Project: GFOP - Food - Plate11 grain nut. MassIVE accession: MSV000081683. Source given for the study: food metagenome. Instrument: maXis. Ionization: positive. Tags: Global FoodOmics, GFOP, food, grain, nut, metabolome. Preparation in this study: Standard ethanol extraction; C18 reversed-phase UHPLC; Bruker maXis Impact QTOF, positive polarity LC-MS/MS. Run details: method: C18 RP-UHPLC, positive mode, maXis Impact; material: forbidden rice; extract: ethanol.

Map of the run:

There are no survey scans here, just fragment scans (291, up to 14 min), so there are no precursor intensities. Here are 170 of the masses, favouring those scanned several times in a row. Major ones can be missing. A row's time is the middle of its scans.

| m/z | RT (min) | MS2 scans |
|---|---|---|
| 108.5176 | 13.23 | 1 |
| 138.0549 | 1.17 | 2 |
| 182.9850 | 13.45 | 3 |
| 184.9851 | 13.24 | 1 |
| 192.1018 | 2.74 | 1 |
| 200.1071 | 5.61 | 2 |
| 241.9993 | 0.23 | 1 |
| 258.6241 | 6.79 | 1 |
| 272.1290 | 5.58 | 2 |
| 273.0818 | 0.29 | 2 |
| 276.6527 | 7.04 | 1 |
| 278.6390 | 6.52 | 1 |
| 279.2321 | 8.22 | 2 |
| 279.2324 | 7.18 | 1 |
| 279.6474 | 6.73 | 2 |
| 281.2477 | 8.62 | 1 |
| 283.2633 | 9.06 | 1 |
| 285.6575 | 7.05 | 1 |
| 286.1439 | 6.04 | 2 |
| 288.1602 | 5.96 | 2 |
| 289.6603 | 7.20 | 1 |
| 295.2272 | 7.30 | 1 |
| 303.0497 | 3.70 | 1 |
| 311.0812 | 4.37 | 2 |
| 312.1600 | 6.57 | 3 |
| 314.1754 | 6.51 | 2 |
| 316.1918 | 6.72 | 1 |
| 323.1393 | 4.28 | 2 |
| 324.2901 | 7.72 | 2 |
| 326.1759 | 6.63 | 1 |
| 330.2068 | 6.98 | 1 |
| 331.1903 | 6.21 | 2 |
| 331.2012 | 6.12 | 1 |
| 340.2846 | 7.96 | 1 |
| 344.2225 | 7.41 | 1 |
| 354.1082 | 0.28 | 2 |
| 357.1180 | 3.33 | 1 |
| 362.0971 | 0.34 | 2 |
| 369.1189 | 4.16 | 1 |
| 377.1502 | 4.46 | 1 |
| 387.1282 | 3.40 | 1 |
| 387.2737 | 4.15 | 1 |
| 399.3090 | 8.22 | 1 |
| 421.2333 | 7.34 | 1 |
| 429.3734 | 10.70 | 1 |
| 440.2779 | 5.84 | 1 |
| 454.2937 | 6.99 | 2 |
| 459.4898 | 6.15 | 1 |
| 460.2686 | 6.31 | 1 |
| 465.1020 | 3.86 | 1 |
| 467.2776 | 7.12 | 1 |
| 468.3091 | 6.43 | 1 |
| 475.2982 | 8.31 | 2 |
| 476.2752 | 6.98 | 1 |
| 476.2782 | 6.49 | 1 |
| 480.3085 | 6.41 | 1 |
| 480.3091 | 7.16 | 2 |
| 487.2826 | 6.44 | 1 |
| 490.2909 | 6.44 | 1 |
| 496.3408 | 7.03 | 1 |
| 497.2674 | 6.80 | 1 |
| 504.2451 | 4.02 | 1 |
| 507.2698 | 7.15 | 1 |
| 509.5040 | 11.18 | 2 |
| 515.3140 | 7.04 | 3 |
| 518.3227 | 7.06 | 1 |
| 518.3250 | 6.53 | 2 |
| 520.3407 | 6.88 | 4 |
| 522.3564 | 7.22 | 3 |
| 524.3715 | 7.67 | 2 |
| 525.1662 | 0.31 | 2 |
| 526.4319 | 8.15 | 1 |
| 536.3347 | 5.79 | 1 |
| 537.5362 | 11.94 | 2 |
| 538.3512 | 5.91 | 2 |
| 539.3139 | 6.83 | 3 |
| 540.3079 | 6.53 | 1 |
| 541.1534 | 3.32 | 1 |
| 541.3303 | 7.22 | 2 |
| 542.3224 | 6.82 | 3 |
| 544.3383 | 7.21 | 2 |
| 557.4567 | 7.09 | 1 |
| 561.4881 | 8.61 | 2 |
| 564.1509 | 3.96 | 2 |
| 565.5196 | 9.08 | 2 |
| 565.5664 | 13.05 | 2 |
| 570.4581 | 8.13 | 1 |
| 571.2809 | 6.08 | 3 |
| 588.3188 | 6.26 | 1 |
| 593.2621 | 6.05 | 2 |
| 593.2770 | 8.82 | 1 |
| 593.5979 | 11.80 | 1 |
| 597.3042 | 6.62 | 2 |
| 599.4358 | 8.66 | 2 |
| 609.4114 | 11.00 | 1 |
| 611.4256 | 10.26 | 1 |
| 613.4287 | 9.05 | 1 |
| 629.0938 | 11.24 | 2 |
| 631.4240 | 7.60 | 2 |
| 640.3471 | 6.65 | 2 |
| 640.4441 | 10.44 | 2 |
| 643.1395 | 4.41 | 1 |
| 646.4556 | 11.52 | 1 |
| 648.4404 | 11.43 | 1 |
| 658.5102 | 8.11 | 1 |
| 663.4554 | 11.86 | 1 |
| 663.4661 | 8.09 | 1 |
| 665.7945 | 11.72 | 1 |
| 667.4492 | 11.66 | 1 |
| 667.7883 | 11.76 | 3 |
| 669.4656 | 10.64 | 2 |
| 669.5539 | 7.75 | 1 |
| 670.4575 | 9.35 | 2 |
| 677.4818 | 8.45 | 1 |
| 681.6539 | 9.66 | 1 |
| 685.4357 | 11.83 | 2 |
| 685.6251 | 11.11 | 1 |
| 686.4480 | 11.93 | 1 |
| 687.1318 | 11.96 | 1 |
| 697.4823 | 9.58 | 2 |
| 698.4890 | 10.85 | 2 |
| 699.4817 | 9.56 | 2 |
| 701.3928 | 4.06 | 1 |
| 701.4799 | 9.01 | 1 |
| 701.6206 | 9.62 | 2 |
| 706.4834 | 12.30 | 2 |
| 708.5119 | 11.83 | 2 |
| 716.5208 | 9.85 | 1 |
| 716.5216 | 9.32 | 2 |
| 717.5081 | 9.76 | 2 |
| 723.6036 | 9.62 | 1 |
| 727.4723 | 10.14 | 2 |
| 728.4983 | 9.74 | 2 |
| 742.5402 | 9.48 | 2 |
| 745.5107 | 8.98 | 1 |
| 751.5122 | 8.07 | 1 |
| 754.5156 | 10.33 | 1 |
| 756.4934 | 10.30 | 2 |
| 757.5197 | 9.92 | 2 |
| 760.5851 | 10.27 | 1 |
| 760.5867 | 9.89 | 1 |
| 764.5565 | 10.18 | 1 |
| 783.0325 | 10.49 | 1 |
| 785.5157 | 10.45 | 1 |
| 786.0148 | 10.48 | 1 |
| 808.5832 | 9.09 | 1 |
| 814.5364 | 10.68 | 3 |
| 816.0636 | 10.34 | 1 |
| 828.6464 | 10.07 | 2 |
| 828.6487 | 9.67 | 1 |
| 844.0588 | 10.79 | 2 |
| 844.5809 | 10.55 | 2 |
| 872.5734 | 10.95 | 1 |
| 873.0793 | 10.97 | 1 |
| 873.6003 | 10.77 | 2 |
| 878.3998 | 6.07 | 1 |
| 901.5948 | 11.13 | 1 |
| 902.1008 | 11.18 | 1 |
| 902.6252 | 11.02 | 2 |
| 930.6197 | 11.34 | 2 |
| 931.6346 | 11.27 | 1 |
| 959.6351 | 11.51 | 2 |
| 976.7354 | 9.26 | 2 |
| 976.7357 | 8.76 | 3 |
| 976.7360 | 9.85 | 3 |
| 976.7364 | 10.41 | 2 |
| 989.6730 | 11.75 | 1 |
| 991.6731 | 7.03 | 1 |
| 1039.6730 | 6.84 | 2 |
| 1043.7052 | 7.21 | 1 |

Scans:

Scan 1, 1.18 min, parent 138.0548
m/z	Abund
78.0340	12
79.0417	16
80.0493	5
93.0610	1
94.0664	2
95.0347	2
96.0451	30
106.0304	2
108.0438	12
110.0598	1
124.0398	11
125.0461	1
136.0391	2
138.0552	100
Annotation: Putatively Methyl nicotinate (C7H7NO2, [M+H]+): c1(C(=O)OC)cccnc1. Belongs to Organoheterocyclic compounds > Pyridines and derivatives.

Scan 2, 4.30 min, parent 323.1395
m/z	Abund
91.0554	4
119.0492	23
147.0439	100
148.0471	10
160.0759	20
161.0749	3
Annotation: Diagnostic: 147.0439 coumaroyl acylium. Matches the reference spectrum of N-(p-Coumaroyl) serotonin. Formula C19H18N2O3, ion [M+H]+, structure O=C(C=Cc1ccc(O)cc1)NCCc1c[nH]c2ccc(O)cc12. Compound class: Organoheterocyclic compounds > Indoles and derivatives.

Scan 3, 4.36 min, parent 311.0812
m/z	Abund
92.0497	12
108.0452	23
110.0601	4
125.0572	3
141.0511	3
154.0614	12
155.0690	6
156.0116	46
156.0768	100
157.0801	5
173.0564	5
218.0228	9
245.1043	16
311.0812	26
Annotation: Assigned product ions: 156.0768 C6H10N3O2+, 156.0116 C6H6NO2S+, 108.0452 C6H6NO+. [M+H]+ of C12H14N4O4S, probably Sulfadimethoxine, COc1cc(NS(=O)(=O)c2ccc(N)cc2)nc(OC)n1. Estimated probability 0.79. Class: Benzene and substituted derivatives.
Candidates for C12H14N4O4S [M+H]+, with the chance of each:
- Sulfadimethoxine, COc1cc(NS(=O)(=O)c2ccc(N)cc2)nc(OC)n1: 0.79
- sulphamoprine, COc1cc(OC)nc(NS(=O)(=O)c2ccc(N)cc2)n1: 0.09
- Sulfadoxine, COc1ncnc(NS(=O)(=O)c2ccc(N)cc2)c1OC: 0.05
- other: 0.07

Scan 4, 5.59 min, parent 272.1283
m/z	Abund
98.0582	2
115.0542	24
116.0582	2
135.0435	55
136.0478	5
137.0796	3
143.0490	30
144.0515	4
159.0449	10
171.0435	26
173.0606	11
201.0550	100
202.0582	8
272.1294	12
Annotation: The precursor loses C4H9N (pyrrolidine) to 201.0550. Neutral formula C16H17NO3 ([M+H]+); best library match Piperyline, SMILES O=C(C=CC=Cc1ccc2c(c1)OCO2)N1CCCC1. Class: Organoheterocyclic compounds > Benzodioxoles.

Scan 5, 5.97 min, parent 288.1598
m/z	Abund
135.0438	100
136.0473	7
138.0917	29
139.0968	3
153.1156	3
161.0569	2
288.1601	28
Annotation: Peaks explained: 138.0917 C8H12NO+, 135.0438 C8H7O2+. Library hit: Piperanine; C17H21NO3; [M+H]+; C1CCCCN1C(=O)C=CCCc1ccc2c(c1)OCO2. Class: Organoheterocyclic compounds / Benzodioxoles.

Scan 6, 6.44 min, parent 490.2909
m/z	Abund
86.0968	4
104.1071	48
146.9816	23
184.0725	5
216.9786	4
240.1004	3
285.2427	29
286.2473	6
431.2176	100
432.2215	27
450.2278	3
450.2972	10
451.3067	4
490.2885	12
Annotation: Losses: C3H9N (trimethylamine) to 431.2176. Characteristic ions: 104.1071 choline. C22H46NO7P, [M+Na]+: LPC 14:0 or an isomer (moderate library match). Belongs to lysophosphatidylcholine.

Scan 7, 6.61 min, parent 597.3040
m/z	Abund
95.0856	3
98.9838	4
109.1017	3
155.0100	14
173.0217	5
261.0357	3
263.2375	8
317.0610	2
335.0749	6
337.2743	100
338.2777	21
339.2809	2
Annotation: Assigned ions: 337.2743 C21H37O3+, 335.0749 C9H20O11P+, 263.2375 C18H31O+, 173.0217 C3H10O6P+, 155.0100 C3H8O5P+. Tentatively the lipid LPI 18:2 (C27H49O12P, [M+H]+). Estimated probability 0.67.

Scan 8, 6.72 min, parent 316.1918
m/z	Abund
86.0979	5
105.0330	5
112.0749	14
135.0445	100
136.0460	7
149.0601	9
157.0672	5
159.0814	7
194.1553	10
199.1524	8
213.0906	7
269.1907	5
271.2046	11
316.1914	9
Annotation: Fragments: 213.0906 C14H13O2+, 159.0814 C11H11O+, 149.0601 C9H9O2+, 135.0445 C8H7O2+, 112.0749 C6H10NO+, 105.0330 C7H5O+. [M+H]+ of C19H25NO3, probably piperettine, O=C(CCCCC=Cc1ccc2c(c1)OCO2)N1CCCCC1. Estimated probability 0.77. Class: Benzodioxoles.
Candidates for C19H25NO3 [M+H]+, with the chance of each:
- piperettine, O=C(CCCCC=Cc1ccc2c(c1)OCO2)N1CCCCC1: 0.77
- other: 0.23

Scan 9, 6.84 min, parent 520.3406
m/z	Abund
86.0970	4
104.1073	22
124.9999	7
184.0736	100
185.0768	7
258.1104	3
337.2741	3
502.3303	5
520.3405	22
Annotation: Fragments: 502.3303 C26H49NO6P+, 184.0736 C5H15NO4P+, 124.9999 C2H6O4P+, 104.1073 C5H14NO+. Level 3: LPC 18:2 | C26H50NO7P | [M+H]+.

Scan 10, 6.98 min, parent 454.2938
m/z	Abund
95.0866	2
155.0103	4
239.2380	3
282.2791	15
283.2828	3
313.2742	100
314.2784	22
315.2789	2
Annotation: Peaks explained: 313.2742 C19H37O3+, 282.2791 C18H36NO+. lysophosphatidylethanolamine; LPE 16:0; C21H44NO7P; [M+H]+. Branching and the place of the chain on the backbone are not determined.

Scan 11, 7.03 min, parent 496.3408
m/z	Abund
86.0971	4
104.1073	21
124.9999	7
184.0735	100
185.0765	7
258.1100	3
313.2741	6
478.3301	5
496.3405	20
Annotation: Assigned product ions: 184.0735 C5H15NO4P+, 104.1073 C5H14NO+. Fragments are those of a lysophosphatidylcholine. Mass fits LPC 16:0, C24H50NO7P, as [M+H]+.

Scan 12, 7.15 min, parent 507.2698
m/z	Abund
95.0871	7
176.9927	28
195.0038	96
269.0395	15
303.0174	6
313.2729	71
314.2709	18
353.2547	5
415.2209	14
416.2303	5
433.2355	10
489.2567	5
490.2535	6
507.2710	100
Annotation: [M+Na]+ of LPG 16:0, C22H45O9P. Estimated probability 0.91.

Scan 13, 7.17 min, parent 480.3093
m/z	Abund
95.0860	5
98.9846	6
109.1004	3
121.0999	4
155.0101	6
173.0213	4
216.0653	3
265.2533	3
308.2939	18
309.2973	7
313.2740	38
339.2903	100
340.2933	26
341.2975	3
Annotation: Assigned ions: 339.2903 C21H39O3+, 313.2740 C19H37O3+, 308.2939 C20H38NO+, 155.0101 C3H8O5P+, 98.9846 H4O4P+, 95.0860 C7H11+. Level 3: LPE 18:1 | C23H46NO7P | [M+H]+.

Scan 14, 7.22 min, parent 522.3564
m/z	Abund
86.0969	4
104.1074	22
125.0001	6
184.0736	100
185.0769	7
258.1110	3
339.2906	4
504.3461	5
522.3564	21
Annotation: Peaks explained: 504.3461 C26H51NO6P+, 339.2906 C21H39O3+, 184.0736 C5H15NO4P+, 125.0001 C2H6O4P+, 104.1074 C5H14NO+. Level 3: LPC 18:1 | C26H52NO7P | [M+H]+. Double-bond position and branching are not determined.

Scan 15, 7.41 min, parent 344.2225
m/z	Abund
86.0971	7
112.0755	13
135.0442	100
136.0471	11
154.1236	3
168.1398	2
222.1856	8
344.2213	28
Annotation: Assigned ions: 222.1856 C14H24NO+, 135.0442 C8H7O2+, 112.0755 C6H10NO+, 86.0971 C5H12N+. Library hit: Piperolein B; C21H29NO3; [M+H]+; O=C(CCCCCCC=Cc1ccc2c(c1)OCO2)N1CCCCC1. Class: Organoheterocyclic compounds > Benzodioxoles.

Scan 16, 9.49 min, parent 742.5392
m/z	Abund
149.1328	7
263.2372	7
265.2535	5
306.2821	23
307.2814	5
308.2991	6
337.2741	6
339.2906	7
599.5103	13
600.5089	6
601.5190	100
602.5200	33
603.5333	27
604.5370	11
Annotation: Fragment formulas: 603.5333 C39H71O4+, 601.5190 C39H69O4+, 339.2906 C21H39O3+, 149.1328 C11H17+. PE 36:3, C41H76NO8P, [M+H]+; phosphatidylethanolamine by its class-specific fragments. Sum composition; the individual chains are not resolved.

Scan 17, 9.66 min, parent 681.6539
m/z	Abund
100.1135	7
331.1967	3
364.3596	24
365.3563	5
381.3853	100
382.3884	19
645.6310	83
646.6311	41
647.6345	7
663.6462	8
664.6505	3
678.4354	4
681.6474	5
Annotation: Fragment formulas: 645.6310 C42H81N2O2+, 381.3853 C24H49N2O+. [M+H]+ of C42H84N2O4; a weak lead is CCCCCCC(O)CCCCCCCCCCC(=O)NCCCCCCNC(=O)CCCCCCCCCCC(O)CCCCCC or something close to it. Estimated probability 0.51. Class: Fatty Acyls.

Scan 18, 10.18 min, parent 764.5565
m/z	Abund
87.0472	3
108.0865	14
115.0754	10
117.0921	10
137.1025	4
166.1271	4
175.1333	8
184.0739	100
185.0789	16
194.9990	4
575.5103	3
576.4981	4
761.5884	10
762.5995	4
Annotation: Assigned product ions: 184.0739 C5H15NO4P+, 117.0921 C6H13O2+, 115.0754 C6H11O2+. Level 3: PC O-36:6 | C44H78NO7P | [M+H]+.

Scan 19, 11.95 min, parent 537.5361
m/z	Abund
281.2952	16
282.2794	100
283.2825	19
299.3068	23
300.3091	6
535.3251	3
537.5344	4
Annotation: [M+H]+ of C34H68N2O2; a weak lead is N-[2-(hexadecanoylamino)ethyl]hexadecanamide, CCCCCCCCCCCCCCCC(=O)NCCNC(=O)CCCCCCCCCCCCCCC or something close to it. Estimated probability 0.68. Class: Fatty Acyls.

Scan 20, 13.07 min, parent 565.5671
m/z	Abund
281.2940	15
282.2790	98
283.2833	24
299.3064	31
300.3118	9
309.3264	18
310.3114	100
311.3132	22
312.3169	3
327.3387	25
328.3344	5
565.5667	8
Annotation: Assigned product ions: 310.3114 C20H40NO+, 282.2790 C18H36NO+. [M+H]+ of C36H72N2O2; probably N-[2-(hexadecanoylamino)ethyl]octadecanamide, CCCCCCCCCCCCCCCCCC(=O)NCCNC(=O)CCCCCCCCCCCCCCC or a near isomer. Estimated probability 0.73. Class: Fatty Acyls.

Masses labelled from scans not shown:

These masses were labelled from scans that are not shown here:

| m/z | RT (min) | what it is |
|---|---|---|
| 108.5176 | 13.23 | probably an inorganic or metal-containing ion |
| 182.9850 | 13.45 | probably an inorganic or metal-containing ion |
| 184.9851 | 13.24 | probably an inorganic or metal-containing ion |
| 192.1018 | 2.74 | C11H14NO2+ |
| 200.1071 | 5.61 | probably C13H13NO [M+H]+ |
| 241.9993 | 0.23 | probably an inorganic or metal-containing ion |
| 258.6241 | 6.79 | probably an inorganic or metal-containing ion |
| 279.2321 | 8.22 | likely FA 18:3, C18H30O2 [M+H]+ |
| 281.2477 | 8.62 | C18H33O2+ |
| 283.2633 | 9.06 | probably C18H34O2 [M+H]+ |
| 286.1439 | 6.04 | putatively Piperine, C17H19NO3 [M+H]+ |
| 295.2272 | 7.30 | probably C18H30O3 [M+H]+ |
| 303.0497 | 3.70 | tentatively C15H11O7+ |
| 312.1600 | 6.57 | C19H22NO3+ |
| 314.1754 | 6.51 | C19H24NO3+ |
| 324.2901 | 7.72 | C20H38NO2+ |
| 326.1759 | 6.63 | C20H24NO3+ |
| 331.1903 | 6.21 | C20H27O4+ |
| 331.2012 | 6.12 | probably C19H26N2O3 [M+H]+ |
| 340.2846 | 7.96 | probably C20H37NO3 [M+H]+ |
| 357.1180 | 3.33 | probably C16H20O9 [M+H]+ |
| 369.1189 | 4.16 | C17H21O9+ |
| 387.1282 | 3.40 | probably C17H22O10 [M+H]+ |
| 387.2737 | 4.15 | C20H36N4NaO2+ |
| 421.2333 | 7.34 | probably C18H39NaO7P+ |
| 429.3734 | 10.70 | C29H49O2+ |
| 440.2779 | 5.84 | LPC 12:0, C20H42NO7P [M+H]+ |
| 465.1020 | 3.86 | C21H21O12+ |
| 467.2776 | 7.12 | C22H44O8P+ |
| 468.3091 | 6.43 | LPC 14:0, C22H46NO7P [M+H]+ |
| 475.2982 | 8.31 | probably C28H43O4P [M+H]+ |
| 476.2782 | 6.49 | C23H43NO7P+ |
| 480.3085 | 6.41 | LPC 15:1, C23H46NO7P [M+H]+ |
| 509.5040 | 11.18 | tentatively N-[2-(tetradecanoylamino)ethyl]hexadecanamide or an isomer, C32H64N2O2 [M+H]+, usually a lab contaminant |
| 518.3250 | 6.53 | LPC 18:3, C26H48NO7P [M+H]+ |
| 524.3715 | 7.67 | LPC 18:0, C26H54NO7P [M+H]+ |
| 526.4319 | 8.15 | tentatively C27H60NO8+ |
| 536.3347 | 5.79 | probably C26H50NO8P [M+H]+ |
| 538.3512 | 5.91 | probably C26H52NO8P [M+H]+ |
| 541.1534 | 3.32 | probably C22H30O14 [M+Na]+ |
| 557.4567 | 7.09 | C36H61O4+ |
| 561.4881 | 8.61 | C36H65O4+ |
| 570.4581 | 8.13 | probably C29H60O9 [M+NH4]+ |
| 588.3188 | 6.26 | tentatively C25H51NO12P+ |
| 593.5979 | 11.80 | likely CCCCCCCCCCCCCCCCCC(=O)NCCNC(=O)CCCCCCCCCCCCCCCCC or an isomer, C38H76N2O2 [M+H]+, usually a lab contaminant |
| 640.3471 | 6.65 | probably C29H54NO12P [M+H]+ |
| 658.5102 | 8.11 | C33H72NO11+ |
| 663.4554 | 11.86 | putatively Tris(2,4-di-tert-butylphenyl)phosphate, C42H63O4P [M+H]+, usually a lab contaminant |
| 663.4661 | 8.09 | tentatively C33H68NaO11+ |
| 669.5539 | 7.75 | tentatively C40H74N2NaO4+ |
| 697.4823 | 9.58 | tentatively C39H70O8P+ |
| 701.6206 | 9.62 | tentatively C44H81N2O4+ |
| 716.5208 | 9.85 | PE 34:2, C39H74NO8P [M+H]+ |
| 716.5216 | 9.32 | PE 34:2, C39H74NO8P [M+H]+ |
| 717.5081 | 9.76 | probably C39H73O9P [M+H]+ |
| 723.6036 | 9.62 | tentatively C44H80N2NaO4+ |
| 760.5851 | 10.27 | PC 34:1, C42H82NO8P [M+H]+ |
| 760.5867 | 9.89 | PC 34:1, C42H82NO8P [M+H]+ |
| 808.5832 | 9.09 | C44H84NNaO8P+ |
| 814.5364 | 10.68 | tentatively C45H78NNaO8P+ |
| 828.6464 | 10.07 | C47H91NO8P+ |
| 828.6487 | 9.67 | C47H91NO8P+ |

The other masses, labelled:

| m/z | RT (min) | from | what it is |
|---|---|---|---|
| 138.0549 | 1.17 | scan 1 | putatively Methyl nicotinate, C7H7NO2 [M+H]+ |
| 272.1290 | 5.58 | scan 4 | putatively Piperyline, C16H17NO3 [M+H]+ |
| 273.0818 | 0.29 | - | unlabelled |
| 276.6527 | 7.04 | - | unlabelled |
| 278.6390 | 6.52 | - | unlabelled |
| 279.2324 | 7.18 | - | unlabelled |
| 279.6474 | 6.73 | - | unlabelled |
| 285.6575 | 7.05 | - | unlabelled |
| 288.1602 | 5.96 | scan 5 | putatively Piperanine, C17H21NO3 [M+H]+ |
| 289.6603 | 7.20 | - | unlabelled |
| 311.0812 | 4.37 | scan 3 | likely Sulfadimethoxine, C12H14N4O4S [M+H]+, often an added standard |
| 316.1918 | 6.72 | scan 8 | likely piperettine, C19H25NO3 [M+H]+ |
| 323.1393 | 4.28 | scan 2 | putatively N-(p-Coumaroyl) serotonin, C19H18N2O3 [M+H]+ |
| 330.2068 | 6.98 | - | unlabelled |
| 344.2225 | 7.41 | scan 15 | putatively Piperolein B, C21H29NO3 [M+H]+ |
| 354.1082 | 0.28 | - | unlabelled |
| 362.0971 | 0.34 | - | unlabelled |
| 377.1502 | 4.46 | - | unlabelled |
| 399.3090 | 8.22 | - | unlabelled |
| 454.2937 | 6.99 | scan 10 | LPE 16:0, C21H44NO7P [M+H]+ |
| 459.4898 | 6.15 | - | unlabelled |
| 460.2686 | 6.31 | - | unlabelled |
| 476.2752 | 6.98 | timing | probably [M+Na]+ of the molecule that gives 454.2937 (LPE 16:0) |
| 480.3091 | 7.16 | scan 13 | LPE 18:1, C23H46NO7P [M+H]+ |
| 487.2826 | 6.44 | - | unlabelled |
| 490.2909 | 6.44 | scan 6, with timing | probably [M+Na]+ of the molecule that gives 468.3091 (LPC 14:0) |
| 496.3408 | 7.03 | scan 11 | LPC 16:0, C24H50NO7P [M+H]+ |
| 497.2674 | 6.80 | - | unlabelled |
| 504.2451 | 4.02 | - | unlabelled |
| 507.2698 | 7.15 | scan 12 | LPG 16:0, C22H45O9P [M+Na]+ |
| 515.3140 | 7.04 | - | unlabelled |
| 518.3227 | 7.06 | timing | probably [M+Na]+ of the molecule that gives 496.3408 (LPC 16:0) |
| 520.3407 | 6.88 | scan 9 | LPC 18:2, C26H50NO7P [M+H]+ |
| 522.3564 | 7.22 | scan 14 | LPC 18:1, C26H52NO7P [M+H]+ |
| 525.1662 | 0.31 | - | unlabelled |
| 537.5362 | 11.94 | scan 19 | tentatively N-[2-(hexadecanoylamino)ethyl]hexadecanamide or an isomer, C34H68N2O2 [M+H]+, usually a lab contaminant |
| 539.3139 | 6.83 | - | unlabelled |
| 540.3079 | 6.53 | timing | probably [M+Na]+ of the molecule that gives 518.3250 (LPC 18:3) |
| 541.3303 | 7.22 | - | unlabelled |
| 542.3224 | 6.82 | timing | probably [M+Na]+ of the molecule that gives 520.3407 (LPC 18:2) |
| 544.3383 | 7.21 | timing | probably [M+Na]+ of the molecule that gives 522.3564 (LPC 18:1) |
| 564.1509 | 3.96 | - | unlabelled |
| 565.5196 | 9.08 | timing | probably [2M+H]+ of the molecule that gives 283.2633 (C18H34O2) |
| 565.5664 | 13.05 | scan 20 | likely N-[2-(hexadecanoylamino)ethyl]octadecanamide or an isomer, C36H72N2O2 [M+H]+, usually a lab contaminant |
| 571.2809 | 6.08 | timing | probably [2M+H]+ of the molecule that gives 286.1439 (putatively Piperine) |
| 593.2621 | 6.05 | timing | probably [2M+Na]+ of the molecule that gives 286.1439 (putatively Piperine) |
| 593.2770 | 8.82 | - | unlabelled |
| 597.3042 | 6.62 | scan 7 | tentatively LPI 18:2, C27H49O12P [M+H]+ |
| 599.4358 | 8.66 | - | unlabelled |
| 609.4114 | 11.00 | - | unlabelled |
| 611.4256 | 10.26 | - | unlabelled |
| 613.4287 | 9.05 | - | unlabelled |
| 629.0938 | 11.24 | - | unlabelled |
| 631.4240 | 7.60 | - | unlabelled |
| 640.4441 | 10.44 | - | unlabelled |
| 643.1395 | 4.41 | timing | probably [2M+Na]+ of the molecule that gives 311.0812 (likely Sulfadimethoxine), often an added standard |
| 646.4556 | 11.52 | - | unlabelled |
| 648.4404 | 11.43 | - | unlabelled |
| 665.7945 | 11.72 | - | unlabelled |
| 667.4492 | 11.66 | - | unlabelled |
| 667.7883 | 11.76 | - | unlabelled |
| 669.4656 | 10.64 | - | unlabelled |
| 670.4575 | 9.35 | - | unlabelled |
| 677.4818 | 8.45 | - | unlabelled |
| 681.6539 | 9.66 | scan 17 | tentatively CCCCCCC(O)CCCCCCCCCCC(=O)NCCCCCCNC(=O)CCCCCCCCCCC(O)CCCCCC or an isomer, C42H84N2O4 [M+H]+, usually a lab contaminant |
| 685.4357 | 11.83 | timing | probably [M+Na]+ of the molecule that gives 663.4554 (putatively Tris(2,4-di-tert-butylphenyl)phosphate), usually a lab contaminant |
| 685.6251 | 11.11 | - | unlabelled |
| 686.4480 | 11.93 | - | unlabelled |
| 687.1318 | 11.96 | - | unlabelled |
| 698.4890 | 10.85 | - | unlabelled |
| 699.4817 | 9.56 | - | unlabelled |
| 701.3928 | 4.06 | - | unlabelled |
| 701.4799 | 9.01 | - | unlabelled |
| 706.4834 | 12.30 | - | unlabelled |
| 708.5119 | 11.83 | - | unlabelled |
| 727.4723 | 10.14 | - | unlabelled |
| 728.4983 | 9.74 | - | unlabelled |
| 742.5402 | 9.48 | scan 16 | PE 36:3, C41H76NO8P [M+H]+ |
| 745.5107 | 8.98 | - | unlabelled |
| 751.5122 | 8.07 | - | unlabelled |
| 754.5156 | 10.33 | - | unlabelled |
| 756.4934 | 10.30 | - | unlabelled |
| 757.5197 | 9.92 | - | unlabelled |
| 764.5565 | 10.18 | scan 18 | PC O-36:6, C44H78NO7P [M+H]+ |
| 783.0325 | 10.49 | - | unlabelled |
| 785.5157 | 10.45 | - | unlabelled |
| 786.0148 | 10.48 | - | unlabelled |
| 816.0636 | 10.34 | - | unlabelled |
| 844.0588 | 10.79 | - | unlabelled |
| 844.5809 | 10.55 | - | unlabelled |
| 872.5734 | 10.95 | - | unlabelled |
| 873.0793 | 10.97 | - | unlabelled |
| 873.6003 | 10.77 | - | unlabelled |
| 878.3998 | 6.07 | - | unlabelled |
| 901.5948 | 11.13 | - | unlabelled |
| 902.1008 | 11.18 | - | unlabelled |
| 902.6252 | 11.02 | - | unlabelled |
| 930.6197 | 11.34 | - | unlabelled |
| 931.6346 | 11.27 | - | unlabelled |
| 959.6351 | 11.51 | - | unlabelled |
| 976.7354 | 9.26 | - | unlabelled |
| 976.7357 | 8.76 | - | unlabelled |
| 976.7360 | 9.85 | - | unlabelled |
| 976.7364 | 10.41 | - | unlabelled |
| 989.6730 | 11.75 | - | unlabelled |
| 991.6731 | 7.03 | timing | probably [2M+H]+ of the molecule that gives 496.3408 (LPC 16:0) |
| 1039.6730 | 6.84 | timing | probably [2M+H]+ of the molecule that gives 520.3407 (LPC 18:2) |
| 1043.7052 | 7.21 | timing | probably [2M+H]+ of the molecule that gives 522.3564 (LPC 18:1) |

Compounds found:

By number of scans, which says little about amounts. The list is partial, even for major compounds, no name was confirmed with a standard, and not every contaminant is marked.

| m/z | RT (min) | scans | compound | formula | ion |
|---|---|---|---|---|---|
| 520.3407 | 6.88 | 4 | LPC 18:2 | C26H50NO7P | [M+H]+ |
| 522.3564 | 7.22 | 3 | LPC 18:1 | C26H52NO7P | [M+H]+ |
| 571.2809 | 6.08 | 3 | putatively Piperine | C17H19NO3 | probably [2M+H]+ |
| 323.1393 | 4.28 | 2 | putatively N-(p-Coumaroyl) serotonin | C19H18N2O3 | [M+H]+ |
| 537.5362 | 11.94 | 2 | tentatively N-[2-(hexadecanoylamino)ethyl]hexadecanamide or an isomer, usually a lab contaminant | C34H68N2O2 | [M+H]+ |
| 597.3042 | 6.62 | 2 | tentatively LPI 18:2 | C27H49O12P | [M+H]+ |
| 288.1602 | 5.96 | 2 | putatively Piperanine | C17H21NO3 | [M+H]+ |
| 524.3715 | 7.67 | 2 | LPC 18:0 | C26H54NO7P | [M+H]+ |
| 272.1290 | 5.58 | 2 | putatively Piperyline | C16H17NO3 | [M+H]+ |
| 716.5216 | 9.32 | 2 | PE 34:2 | C39H74NO8P | [M+H]+ |
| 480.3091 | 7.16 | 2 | LPE 18:1 | C23H46NO7P | [M+H]+ |
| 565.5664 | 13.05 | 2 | likely N-[2-(hexadecanoylamino)ethyl]octadecanamide or an isomer, usually a lab contaminant | C36H72N2O2 | [M+H]+ |
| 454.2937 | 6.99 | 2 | LPE 16:0 | C21H44NO7P | [M+H]+ |
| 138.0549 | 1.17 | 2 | putatively Methyl nicotinate | C7H7NO2 | [M+H]+ |
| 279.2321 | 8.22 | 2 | likely FA 18:3 | C18H30O2 | [M+H]+ |
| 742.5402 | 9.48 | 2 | PE 36:3 | C41H76NO8P | [M+H]+ |
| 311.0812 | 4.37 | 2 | likely Sulfadimethoxine, often an added standard | C12H14N4O4S | [M+H]+ |
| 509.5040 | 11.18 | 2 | tentatively N-[2-(tetradecanoylamino)ethyl]hexadecanamide or an isomer, usually a lab contaminant | C32H64N2O2 | [M+H]+ |
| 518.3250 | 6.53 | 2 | LPC 18:3 | C26H48NO7P | [M+H]+ |
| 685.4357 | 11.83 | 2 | putatively Tris(2,4-di-tert-butylphenyl)phosphate, usually a lab contaminant | C42H63O4P | probably [M+Na]+ |
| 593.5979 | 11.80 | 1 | likely CCCCCCCCCCCCCCCCCC(=O)NCCNC(=O)CCCCCCCCCCCCCCCCC or an isomer, usually a lab contaminant | C38H76N2O2 | [M+H]+ |
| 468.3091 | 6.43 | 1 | LPC 14:0 | C22H46NO7P | [M+H]+ |
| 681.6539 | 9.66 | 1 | tentatively CCCCCCC(O)CCCCCCCCCCC(=O)NCCCCCCNC(=O)CCCCCCCCCCC(O)CCCCCC or an isomer, usually a lab contaminant | C42H84N2O4 | [M+H]+ |
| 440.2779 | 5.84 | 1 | LPC 12:0 | C20H42NO7P | [M+H]+ |
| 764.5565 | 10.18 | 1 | PC O-36:6 | C44H78NO7P | [M+H]+ |
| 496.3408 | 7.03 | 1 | LPC 16:0 | C24H50NO7P | [M+H]+ |
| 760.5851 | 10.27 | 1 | PC 34:1 | C42H82NO8P | [M+H]+ |
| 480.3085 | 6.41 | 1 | LPC 15:1 | C23H46NO7P | [M+H]+ |
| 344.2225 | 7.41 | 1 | putatively Piperolein B | C21H29NO3 | [M+H]+ |
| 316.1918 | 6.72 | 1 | likely piperettine | C19H25NO3 | [M+H]+ |
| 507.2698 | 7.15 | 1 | LPG 16:0 | C22H45O9P | [M+Na]+ |